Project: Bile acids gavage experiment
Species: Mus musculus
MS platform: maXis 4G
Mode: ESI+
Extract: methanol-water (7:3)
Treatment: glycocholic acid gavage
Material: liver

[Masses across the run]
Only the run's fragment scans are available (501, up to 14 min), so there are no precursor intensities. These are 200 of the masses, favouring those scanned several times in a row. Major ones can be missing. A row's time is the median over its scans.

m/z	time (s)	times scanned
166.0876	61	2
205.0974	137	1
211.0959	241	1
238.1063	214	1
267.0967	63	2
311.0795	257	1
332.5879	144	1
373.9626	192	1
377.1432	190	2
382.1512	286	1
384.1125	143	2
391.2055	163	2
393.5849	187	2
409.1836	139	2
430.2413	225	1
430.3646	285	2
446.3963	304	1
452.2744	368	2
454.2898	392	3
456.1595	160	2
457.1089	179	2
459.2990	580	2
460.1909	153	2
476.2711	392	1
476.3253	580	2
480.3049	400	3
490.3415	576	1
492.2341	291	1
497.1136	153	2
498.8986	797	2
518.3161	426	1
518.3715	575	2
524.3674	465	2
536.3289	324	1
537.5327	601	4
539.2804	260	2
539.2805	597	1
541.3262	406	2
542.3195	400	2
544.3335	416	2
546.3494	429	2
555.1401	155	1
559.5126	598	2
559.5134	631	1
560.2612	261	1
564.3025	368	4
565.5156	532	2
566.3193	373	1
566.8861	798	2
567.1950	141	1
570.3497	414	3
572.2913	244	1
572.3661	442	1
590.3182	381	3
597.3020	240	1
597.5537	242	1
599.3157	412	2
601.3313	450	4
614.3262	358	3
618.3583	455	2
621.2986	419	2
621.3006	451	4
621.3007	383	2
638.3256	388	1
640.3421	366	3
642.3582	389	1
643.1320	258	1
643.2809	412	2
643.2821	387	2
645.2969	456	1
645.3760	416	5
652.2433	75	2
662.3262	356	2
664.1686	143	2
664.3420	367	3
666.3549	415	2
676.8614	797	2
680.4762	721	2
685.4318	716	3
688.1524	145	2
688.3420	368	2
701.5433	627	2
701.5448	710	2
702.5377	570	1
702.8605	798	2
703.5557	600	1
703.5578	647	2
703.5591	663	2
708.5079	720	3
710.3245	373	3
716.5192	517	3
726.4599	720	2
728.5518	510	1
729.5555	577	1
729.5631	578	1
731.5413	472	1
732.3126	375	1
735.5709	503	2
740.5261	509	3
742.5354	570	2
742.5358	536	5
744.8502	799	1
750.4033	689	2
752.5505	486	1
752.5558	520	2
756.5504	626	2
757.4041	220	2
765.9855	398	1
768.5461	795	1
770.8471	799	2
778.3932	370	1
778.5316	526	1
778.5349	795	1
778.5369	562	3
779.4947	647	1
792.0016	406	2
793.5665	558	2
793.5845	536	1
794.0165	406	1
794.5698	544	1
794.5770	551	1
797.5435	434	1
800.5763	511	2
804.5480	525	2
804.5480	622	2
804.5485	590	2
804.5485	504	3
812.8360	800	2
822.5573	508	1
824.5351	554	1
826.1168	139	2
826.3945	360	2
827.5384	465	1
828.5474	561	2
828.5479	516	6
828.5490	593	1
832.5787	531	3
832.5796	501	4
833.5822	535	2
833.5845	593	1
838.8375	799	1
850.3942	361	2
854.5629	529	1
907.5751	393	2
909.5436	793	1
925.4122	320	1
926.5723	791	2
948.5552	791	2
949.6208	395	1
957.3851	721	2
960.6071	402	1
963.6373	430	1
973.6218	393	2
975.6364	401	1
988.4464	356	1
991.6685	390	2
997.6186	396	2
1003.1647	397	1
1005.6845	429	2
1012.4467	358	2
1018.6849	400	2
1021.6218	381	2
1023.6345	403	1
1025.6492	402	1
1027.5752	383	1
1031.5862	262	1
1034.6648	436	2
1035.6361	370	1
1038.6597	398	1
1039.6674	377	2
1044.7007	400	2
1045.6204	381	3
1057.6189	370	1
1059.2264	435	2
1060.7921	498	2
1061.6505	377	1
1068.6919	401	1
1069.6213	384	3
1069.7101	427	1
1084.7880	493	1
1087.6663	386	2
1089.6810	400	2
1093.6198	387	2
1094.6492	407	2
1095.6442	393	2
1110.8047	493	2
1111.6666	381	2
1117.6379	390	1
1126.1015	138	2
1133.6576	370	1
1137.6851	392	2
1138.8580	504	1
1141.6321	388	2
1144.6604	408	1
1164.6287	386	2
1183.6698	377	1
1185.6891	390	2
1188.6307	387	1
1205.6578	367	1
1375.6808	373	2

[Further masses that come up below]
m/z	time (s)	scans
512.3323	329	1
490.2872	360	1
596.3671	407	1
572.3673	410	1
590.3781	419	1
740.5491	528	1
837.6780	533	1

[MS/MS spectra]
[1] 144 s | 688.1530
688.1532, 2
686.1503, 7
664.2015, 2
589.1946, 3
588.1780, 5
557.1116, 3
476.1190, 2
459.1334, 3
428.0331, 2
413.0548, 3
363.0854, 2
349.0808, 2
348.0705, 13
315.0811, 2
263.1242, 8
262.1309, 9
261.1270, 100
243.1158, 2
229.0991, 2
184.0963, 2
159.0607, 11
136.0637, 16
C21H35N7O13P2S, seen as [M+H]+; assigned to 3'-Dephosphocoenzyme A, CC(C)(COP(=O)(O)OP(=O)(O)OCC1OC(n2cnc3c(N)ncnc32)C(O)C1O)C(O)C(=O)NCCC(=O)NCCS. (p = 0.97).
Possible structures for C21H35N7O13P2S [M+H]+ (probability): 97% 3'-Dephosphocoenzyme A, CC(C)(COP(=O)(O)OP(=O)(O)OCC1OC(n2cnc3c(N)ncnc32)C(O)C1O)C(O)C(=O)NCCC(=O)NCCS | 3% other

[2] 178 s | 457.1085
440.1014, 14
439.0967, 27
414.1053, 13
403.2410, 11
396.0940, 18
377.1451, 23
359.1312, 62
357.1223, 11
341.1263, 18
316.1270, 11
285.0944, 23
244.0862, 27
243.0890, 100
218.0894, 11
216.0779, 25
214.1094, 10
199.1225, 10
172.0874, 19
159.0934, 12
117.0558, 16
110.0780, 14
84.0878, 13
[M+H]+ of C17H21N4O9P, probably flavin mononucleotide, Cc1cc2nc3c(O)nc(=O)nc-3n(CC(O)C(O)C(O)COP(=O)(O)O)c2cc1C. (p = 0.78).
Possible structures for C17H21N4O9P [M+H]+ (probability): 78% flavin mononucleotide, Cc1cc2nc3c(O)nc(=O)nc-3n(CC(O)C(O)C(O)COP(=O)(O)O)c2cc1C | 6% Cc1cc2nc3c(=O)[nH]c(=O)nc-3n(CC(O)C(OP(=O)(O)O)C(O)CO)c2cc1C | 6% Cc1ccc2c(nc3c(=O)[nH]c(=O)nc-3n2CC(O)C(O)C(O)COP(=O)(O)O)c1C | 4% Cc1cc2nc3c(=O)[nH]c(=O)nc-3n(CC(O)C(O)C(CO)OP(=O)(O)O)c2cc1C | 3% Cc1cc2nc3c(=O)n(P(=O)(O)O)c(=O)nc-3n(CC(O)C(O)C(O)CO)c2cc1C | 3% other
Assigned peaks: 117.0558 C5H9O3+ | 172.0874 C10H10N3+ | 377.1451 C17H21N4O6+ (HPO3 lost) | 396.0940 C16H19N3O7P+ (CH3NO2 lost) | 414.1053 C16H21N3O8P+ (HNCO lost)

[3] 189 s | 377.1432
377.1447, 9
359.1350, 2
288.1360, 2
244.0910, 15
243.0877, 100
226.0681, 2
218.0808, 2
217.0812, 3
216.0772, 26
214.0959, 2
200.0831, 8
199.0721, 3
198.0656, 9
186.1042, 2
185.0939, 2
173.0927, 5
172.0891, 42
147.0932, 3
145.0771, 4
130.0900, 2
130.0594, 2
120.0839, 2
Tentative: Riboflavin (C17H20N4O6, [M+H]+), Cc1cc2nc3c(=O)[nH]c(=O)nc-3n(CC(O)C(O)C(O)CO)c2cc1C, or a close isomer.
Assigned peaks: 145.0771 C9H9N2+ | 172.0891 C12H12O+• | 198.0656 C11H8N3O+ (C6H13NO5 lost) | 199.0721 C8H11N2O4+ (C9H10N2O2 lost) | 200.0831 C11H10N3O+ (C6H11NO5 lost) | 216.0772 C11H10N3O2+ (C6H11NO4 lost) | 377.1447 C17H21N4O6+ (precursor)

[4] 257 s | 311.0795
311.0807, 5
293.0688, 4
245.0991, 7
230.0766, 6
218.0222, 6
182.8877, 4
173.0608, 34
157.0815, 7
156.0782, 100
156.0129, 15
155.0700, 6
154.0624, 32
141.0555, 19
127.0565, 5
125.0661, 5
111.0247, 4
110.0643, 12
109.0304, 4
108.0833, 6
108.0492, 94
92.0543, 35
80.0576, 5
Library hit: Sulfadimethoxine; C12H14N4O4S; [M+H]+; COc1cc(NS(=O)(=O)c2ccc(N)cc2)nc(OC)n1. Alternative with the same formula: Sulfadoxine (COc1ncnc(NS(=O)(=O)c2ccc(N)cc2)c1OC).
Assigned peaks: 108.0492 C3H10NOS+ | 141.0555 C7H9O3+ (C5H6N4OS lost) | 155.0700 C8H11O3+ (C4H4N4OS lost) | 218.0222 C6H8N3O4S+ (C6H7N lost) | 311.0807 C12H15N4O4S+ (precursor)

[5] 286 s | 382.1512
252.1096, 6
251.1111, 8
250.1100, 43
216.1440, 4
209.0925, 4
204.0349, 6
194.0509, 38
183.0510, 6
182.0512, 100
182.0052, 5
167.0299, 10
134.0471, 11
[M+H]+ of C16H23N5O4S, probably CSc1nc(NCC=C(C)C)c2ncn(C3OC(CO)C(O)C3O)c2n1. (p = 0.76). Class: Purine nucleosides.
Possible structures for C16H23N5O4S [M+H]+ (probability): 76% CSc1nc(NCC=C(C)C)c2ncn(C3OC(CO)C(O)C3O)c2n1 | 24% other
Assigned peaks: 134.0471 C5H4N5+ | 183.0510 C6H7N4O3+ (C10H17NOS lost) | 204.0349 C8H6N5S+ (C8H18O4 lost) | 209.0925 C10H13N2O3+ (C6H11N3OS lost) | 252.1096 C10H14N5O3+ (C6H10OS lost)

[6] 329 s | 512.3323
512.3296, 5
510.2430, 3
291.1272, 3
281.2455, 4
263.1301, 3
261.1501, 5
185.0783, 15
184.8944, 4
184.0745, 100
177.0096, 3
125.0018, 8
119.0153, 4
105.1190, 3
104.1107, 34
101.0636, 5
Tentatively the lipid LPC 16:0;O (C24H50NO8P, [M+H]+). This scan alone may not settle the call. (p = 0.78).
Assigned peaks: 261.1501 C16H21O3+ | 512.3296 C24H51NO8P+ (precursor)

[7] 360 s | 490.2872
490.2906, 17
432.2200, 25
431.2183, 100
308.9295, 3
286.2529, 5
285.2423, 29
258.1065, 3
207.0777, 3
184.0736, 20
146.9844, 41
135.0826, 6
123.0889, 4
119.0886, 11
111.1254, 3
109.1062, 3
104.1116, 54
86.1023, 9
Tentatively the lipid LPC 14:0 (C22H46NO7P, [M+Na]+). (p = 0.69).
Assigned peaks: 146.9844 C4H4O4P+ | 285.2423 C17H33O3+ | 431.2183 C19H37NaO7P+ (C3H9N lost) | 490.2906 C22H46NNaO7P+ (precursor)

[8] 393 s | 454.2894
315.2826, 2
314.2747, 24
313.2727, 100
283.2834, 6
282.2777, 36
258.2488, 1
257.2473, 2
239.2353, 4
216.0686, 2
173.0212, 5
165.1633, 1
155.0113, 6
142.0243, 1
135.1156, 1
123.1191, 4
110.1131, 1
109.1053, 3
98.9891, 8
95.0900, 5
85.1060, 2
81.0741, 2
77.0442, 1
Fragments are those of a lysophosphatidylethanolamine. Mass fits LPE 16:0, C21H44NO7P, as [M+H]+.
Assigned peaks: 155.0113 C3H8O5P+ | 173.0212 C3H10O6P+ | 282.2777 C18H36NO+ (C3H9O6P lost) | 313.2727 C19H37O3+ (C2H8NO4P lost)

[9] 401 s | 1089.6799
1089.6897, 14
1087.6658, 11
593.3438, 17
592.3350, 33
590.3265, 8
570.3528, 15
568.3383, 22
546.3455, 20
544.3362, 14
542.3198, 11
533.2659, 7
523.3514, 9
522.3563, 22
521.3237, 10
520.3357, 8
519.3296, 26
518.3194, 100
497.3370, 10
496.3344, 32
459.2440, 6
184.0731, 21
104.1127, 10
Tentatively the lipid LPC 19:2 (C27H52NO7P, [2M+Na]+). This ion alone may not settle the call. (p = 0.79)

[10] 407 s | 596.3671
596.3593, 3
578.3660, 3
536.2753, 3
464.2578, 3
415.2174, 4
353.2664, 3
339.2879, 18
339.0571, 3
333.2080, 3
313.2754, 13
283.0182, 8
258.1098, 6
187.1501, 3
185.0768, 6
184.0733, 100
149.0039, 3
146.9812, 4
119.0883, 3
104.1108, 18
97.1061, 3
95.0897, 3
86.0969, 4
Tentatively the lipid LPC 24:6 (C32H54NO7P, [M+H]+). (p = 0.55).
Assigned peaks: 258.1098 C8H21NO6P+ | 313.2754 C19H37O3+ | 339.2879 C21H39O3+

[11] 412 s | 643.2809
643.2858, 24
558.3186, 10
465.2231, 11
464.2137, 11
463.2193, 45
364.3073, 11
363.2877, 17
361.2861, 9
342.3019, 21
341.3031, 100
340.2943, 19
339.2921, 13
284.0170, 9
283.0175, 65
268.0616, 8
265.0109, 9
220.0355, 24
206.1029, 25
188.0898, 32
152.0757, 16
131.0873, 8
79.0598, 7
Tentatively the lipid LPI 20:4 (C29H49O12P, [M+Na]+). This scan alone may not settle the call. (p = 0.64).
Assigned peaks: 339.2921 C21H39O3+ | 341.3031 C21H41O3+ | 643.2858 C29H49NaO12P+ (precursor)

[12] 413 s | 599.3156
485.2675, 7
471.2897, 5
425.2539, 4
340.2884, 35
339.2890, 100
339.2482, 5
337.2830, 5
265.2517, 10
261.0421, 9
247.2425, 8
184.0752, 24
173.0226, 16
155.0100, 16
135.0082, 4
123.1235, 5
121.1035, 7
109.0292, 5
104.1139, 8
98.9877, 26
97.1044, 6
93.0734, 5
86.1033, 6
Likely the lipid LPI 18:1 (C27H51O12P, [M+H]+). (p = 0.74).
Assigned peaks: 109.0292 C6H5O2+ | 155.0100 C3H8O5P+ | 247.2425 C18H31+ | 265.2517 C18H33O+ | 339.2890 C21H39O3+ | 471.2897 C25H44O6P+ | 485.2675 C25H42O7P+

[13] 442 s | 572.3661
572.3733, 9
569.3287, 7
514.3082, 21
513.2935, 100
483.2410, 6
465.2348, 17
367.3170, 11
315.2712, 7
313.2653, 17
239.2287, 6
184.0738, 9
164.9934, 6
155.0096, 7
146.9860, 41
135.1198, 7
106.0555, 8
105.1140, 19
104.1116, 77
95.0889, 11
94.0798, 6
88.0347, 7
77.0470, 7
Tentatively the lipid LPC 20:1 (C28H56NO7P, [M+Na]+). (p = 0.64).
Assigned peaks: 164.9934 C2H7NaO5P+ | 367.3170 C21H44NaO3+ | 513.2935 C25H47NaO7P+ (C3H9N lost) | 572.3733 C28H56NNaO7P+ (precursor)

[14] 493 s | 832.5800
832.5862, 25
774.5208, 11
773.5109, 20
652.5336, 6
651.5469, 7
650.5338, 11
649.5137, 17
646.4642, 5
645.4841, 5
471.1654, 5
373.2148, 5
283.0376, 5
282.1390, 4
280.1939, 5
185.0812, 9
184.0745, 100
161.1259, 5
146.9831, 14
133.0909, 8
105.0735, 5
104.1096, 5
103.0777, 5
Likely the lipid PC 40:7 (C48H82NO8P, [M+H]+). (p = 0.71).
Assigned peaks: 146.9831 C4H4O4P+ | 185.0812 C9H13O4+ | 645.4841 C36H70O7P+ (C12H13NO lost) | 773.5109 C45H74O8P+ (C3H9N lost) | 774.5208 C45H75O8P+• | 832.5862 C48H83NO8P+ (precursor)

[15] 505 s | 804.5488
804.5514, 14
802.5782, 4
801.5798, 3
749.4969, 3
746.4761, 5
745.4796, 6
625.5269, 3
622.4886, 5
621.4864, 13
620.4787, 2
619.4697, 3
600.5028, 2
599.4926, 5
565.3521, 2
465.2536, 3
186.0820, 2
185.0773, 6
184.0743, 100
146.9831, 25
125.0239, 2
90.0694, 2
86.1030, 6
[M+H]+ of PC 38:7, C46H78NO8P. (p = 0.90).
Assigned peaks: 745.4796 C43H70O8P+ (C3H9N lost) | 746.4761 C42H69NO8P+ (C4H10 lost) | 804.5514 C46H79NO8P+ (precursor)

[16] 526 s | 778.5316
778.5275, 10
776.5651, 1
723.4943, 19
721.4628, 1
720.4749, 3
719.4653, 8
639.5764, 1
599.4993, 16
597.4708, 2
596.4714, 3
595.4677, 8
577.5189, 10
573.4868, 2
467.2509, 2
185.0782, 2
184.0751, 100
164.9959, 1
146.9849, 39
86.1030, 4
[M+H]+ of PC 36:6, C44H76NO8P. (p = 0.97).
Assigned peaks: 146.9849 C4H4O4P+ | 577.5189 C37H69O4+ | 719.4653 C41H68O8P+ (C3H9N lost) | 723.4943 C41H72O8P+ (C3H5N lost)

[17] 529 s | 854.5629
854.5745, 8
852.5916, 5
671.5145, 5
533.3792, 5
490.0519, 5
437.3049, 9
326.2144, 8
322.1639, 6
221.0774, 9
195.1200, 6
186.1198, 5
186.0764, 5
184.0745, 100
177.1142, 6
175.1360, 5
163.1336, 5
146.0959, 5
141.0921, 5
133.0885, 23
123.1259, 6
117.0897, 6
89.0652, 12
PC 42:10, C50H80NO8P, [M+H]+; phosphatidylcholine by its class-specific fragments.
Assigned peaks: 141.0921 C8H13O2+ | 146.0959 C10H12N+ | 163.1336 C8H19O3+ | 322.1639 C17H24NO5+ | 326.2144 C21H28NO2+ | 854.5745 C50H81NO8P+ (precursor)

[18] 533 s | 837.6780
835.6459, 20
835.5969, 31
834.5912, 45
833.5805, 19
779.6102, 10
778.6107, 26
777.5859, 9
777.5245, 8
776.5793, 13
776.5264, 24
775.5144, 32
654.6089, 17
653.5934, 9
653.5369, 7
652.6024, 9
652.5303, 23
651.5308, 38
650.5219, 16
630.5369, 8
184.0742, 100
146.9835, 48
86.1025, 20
Tentatively the lipid SM 44:4;O2 (C49H93N2O6P, [M+H]+).

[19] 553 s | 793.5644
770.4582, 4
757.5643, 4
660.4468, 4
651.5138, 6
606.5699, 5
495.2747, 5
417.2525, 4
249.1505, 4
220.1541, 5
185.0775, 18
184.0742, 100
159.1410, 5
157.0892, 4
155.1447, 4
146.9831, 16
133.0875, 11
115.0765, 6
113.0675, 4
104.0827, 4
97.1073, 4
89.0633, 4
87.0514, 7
Tentatively the lipid PS 35:1 (C41H78NO10P, [M+NH4]+). (p = 0.58).
Assigned peaks: 115.0765 C6H11O2+ | 220.1541 C10H22NO4+ | 495.2747 C23H44O9P+

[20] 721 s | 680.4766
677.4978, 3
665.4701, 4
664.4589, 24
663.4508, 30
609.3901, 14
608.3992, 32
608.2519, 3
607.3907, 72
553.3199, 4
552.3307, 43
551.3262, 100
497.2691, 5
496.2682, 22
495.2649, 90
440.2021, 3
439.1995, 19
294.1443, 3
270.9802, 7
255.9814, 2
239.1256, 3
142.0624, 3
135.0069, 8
[M+NH4]+ of C42H63O4P, probably Tris(2,4-di-tert-butylphenyl)phosphate, CC(C)(C)c1ccc(OP(=O)(Oc2ccc(C(C)(C)C)cc2C(C)(C)C)Oc2ccc(C(C)(C)C)cc2C(C)(C)C)c(C(C)(C)C)c1. (p = 0.79).
Possible structures for C42H63O4P [M+NH4]+ (probability): 79% Tris(2,4-di-tert-butylphenyl)phosphate, CC(C)(C)c1ccc(OP(=O)(Oc2ccc(C(C)(C)C)cc2C(C)(C)C)Oc2ccc(C(C)(C)C)cc2C(C)(C)C)c(C(C)(C)C)c1 | 21% other
Assigned peaks: 495.2649 C30H40O4P+ (C12H27N lost) | 551.3262 C34H48O4P+ (C8H19N lost) | 607.3907 C38H56O4P+ (C4H11N lost) | 608.3992 C38H57O4P+• | 663.4508 C42H64O4P+ (NH3 lost) | 664.4589 C42H65O4P+•

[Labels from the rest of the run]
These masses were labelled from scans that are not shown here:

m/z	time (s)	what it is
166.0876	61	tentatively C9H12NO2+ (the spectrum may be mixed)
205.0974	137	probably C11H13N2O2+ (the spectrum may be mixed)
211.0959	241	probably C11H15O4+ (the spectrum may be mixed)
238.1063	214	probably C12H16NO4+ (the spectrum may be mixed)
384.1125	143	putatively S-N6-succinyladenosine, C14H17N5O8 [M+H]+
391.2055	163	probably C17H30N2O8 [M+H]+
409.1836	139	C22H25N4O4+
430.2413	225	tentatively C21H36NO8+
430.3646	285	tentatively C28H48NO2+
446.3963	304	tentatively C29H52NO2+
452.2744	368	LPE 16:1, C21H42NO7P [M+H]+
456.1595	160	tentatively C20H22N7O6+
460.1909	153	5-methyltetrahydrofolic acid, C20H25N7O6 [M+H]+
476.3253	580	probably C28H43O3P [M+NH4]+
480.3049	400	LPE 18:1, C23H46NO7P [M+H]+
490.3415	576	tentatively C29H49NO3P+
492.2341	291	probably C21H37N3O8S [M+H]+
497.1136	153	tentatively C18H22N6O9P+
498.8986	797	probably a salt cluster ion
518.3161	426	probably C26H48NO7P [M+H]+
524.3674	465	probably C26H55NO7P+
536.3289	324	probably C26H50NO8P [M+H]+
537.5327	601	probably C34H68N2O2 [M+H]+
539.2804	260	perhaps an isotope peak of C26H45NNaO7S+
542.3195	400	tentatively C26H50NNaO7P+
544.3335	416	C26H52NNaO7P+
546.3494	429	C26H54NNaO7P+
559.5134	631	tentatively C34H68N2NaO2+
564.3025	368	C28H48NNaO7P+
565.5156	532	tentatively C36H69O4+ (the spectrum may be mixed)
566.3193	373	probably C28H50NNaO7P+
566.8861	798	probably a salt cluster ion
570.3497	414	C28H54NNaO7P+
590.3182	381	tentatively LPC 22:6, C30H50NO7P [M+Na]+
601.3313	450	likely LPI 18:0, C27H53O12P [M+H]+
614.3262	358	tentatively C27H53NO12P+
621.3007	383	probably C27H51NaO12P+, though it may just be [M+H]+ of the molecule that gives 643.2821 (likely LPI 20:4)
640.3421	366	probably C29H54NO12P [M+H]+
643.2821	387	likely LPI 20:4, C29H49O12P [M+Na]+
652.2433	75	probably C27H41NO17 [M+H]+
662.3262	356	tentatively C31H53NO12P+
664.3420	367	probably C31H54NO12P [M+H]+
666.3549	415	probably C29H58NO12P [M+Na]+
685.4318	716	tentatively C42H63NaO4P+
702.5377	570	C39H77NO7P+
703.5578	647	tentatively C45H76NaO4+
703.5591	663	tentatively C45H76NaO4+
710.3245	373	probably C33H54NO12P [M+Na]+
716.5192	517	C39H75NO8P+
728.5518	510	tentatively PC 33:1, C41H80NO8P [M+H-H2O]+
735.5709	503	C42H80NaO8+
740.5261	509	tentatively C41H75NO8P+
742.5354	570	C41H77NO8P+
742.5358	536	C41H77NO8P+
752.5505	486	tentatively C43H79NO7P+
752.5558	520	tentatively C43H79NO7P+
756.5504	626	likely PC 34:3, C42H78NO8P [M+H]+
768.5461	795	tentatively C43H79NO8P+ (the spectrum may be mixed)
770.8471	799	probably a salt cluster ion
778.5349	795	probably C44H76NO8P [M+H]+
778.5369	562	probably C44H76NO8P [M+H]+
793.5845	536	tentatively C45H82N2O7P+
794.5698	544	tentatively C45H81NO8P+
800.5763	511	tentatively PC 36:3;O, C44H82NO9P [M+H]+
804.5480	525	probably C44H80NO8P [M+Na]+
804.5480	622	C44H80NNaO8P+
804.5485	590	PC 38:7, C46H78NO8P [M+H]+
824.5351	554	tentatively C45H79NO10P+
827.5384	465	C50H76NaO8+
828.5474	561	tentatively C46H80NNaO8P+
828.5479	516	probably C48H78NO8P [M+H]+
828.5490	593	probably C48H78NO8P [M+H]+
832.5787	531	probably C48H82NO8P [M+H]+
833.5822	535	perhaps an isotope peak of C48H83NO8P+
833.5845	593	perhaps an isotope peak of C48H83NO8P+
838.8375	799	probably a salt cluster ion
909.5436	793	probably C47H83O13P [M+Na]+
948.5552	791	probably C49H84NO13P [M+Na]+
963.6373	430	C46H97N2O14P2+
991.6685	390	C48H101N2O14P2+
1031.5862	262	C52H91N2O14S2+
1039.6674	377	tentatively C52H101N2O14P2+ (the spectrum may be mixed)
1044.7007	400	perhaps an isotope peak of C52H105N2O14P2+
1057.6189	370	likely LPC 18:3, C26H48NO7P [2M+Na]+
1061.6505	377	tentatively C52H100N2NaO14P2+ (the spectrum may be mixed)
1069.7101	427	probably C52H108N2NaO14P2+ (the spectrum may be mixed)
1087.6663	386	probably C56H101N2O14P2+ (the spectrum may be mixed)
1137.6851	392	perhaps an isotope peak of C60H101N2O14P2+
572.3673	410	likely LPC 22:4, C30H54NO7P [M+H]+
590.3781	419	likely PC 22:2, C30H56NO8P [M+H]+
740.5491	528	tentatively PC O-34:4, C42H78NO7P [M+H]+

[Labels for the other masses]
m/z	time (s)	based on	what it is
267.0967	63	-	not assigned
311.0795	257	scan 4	putatively Sulfadimethoxine or an isomer, C12H14N4O4S [M+H]+, often an added standard
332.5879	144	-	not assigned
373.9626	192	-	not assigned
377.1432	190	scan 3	tentatively Riboflavin or an isomer, C17H20N4O6 [M+H]+
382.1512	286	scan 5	likely CSc1nc(NCC=C(C)C)c2ncn(C3OC(CO)C(O)C3O)c2n1, C16H23N5O4S [M+H]+
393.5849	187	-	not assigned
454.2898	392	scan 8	LPE 16:0, C21H44NO7P [M+H]+
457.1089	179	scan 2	likely flavin mononucleotide, C17H21N4O9P [M+H]+
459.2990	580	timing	probably [M+H]+ of the molecule that gives 476.3253 (C28H43O3P)
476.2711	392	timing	probably [M+Na]+ of the molecule that gives 454.2898 (LPE 16:0)
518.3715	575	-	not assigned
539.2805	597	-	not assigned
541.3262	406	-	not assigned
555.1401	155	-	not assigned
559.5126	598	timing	probably [M+Na]+ of the molecule that gives 537.5327 (C34H68N2O2)
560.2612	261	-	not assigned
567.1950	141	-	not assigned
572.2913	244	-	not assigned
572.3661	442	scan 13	tentatively LPC 20:1, C28H56NO7P [M+Na]+
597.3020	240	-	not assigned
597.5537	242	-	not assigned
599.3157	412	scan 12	likely LPI 18:1, C27H51O12P [M+H]+
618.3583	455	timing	probably [M+NH4]+ of the molecule that gives 601.3313 (likely LPI 18:0)
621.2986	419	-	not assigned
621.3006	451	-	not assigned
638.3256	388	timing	probably [M+NH4]+ of the molecule that gives 643.2821 (likely LPI 20:4)
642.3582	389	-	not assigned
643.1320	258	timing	probably [2M+Na]+ of the molecule that gives 311.0795 (putatively Sulfadimethoxine or an isomer), often an added standard
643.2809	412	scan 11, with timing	tentatively LPI 20:4, C29H49O12P [M+Na]+, though it may just be [M+2Na-H]+ of the molecule that gives 599.3157 (likely LPI 18:1)
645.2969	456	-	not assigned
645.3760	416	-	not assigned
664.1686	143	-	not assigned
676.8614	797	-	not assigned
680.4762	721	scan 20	likely Tris(2,4-di-tert-butylphenyl)phosphate, C42H63O4P [M+NH4]+, usually a lab contaminant
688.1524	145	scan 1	3'-Dephosphocoenzyme A, C21H35N7O13P2S [M+H]+
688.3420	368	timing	probably [M+H]+ of the molecule that gives 710.3245 (C33H54NO12P)
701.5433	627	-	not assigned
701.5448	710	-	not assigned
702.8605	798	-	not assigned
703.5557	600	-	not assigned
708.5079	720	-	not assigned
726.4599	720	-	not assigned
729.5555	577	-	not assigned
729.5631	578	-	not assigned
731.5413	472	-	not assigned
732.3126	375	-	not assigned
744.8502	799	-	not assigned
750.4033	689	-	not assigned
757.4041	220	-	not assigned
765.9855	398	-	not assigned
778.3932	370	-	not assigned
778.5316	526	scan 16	PC 36:6, C44H76NO8P [M+H]+
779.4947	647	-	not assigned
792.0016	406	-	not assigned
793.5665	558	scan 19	tentatively PS 35:1, C41H78NO10P [M+NH4]+
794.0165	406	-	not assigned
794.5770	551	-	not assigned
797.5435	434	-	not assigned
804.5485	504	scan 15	PC 38:7, C46H78NO8P [M+H]+
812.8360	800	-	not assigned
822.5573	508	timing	probably [M+Na]+ of the molecule that gives 800.5763 (tentatively PC 36:3;O)
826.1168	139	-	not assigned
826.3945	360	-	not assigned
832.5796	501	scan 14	likely PC 40:7, C48H82NO8P [M+H]+
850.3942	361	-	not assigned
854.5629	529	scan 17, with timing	PC 42:10, C50H80NO8P [M+H]+, though it may just be [M+Na]+ of the molecule that gives 832.5787 (C48H82NO8P)
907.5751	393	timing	probably [2M+H]+ of the molecule that gives 454.2898 (LPE 16:0)
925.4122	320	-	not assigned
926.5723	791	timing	probably [M+H]+ of the molecule that gives 948.5552 (C49H84NO13P)
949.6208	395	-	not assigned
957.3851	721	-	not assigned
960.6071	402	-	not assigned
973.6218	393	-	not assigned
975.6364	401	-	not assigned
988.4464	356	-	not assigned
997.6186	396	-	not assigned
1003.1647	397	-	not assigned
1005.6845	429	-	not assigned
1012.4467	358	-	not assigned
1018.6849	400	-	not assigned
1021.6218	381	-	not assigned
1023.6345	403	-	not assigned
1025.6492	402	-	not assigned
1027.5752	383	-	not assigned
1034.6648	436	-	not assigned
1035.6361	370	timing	probably [2M+H]+ of the molecule that gives 1057.6189 (likely LPC 18:3)
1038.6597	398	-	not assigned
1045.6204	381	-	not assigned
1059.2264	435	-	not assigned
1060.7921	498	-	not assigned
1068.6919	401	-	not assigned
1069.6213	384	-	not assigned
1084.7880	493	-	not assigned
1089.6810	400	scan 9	tentatively LPC 19:2, C27H52NO7P [2M+Na]+
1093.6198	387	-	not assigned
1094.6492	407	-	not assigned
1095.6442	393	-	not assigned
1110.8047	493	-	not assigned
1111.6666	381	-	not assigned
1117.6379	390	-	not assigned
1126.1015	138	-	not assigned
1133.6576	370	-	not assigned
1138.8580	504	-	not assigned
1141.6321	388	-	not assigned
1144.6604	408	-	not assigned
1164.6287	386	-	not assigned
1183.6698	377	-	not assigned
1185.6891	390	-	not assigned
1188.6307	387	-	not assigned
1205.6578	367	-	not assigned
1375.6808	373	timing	probably [2M+H]+ of the molecule that gives 710.3245 (C33H54NO12P)
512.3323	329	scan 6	tentatively LPC 16:0;O, C24H50NO8P [M+H]+
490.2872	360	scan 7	tentatively LPC 14:0, C22H46NO7P [M+Na]+
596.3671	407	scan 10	tentatively LPC 24:6, C32H54NO7P [M+H]+
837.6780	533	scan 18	tentatively SM 44:4;O2, C49H93N2O6P [M+H]+

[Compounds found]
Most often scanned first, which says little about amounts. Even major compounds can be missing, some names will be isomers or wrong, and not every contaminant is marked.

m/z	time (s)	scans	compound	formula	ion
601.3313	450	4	likely LPI 18:0	C27H53O12P	[M+H]+
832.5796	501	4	likely PC 40:7	C48H82NO8P	[M+H]+
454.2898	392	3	LPE 16:0	C21H44NO7P	[M+H]+
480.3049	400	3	LPE 18:1	C23H46NO7P	[M+H]+
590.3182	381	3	tentatively LPC 22:6	C30H50NO7P	[M+Na]+
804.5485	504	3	PC 38:7	C46H78NO8P	[M+H]+
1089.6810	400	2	tentatively LPC 19:2	C27H52NO7P	[2M+Na]+
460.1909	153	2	5-methyltetrahydrofolic acid	C20H25N7O6	[M+H]+
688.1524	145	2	3'-Dephosphocoenzyme A	C21H35N7O13P2S	[M+H]+
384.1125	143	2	putatively S-N6-succinyladenosine	C14H17N5O8	[M+H]+
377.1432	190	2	tentatively Riboflavin or an isomer	C17H20N4O6	[M+H]+
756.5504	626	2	likely PC 34:3	C42H78NO8P	[M+H]+
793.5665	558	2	tentatively PS 35:1	C41H78NO10P	[M+NH4]+
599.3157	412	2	likely LPI 18:1	C27H51O12P	[M+H]+
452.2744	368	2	LPE 16:1	C21H42NO7P	[M+H]+
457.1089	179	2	likely flavin mononucleotide	C17H21N4O9P	[M+H]+
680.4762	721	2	likely Tris(2,4-di-tert-butylphenyl)phosphate, usually a lab contaminant	C42H63O4P	[M+NH4]+
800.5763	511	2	tentatively PC 36:3;O	C44H82NO9P	[M+H]+
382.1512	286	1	likely CSc1nc(NCC=C(C)C)c2ncn(C3OC(CO)C(O)C3O)c2n1	C16H23N5O4S	[M+H]+
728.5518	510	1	tentatively PC 33:1	C41H80NO8P	[M+H-H2O]+
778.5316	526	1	PC 36:6	C44H76NO8P	[M+H]+
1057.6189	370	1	likely LPC 18:3	C26H48NO7P	[2M+Na]+
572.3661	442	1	tentatively LPC 20:1	C28H56NO7P	[M+Na]+
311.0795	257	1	putatively Sulfadimethoxine or an isomer, often an added standard	C12H14N4O4S	[M+H]+
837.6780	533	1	tentatively SM 44:4;O2	C49H93N2O6P	[M+H]+
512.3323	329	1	tentatively LPC 16:0;O	C24H50NO8P	[M+H]+
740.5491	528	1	tentatively PC O-34:4	C42H78NO7P	[M+H]+
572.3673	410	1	likely LPC 22:4	C30H54NO7P	[M+H]+
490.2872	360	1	tentatively LPC 14:0	C22H46NO7P	[M+Na]+
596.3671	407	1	tentatively LPC 24:6	C32H54NO7P	[M+H]+
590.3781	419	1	likely PC 22:2	C30H56NO8P	[M+H]+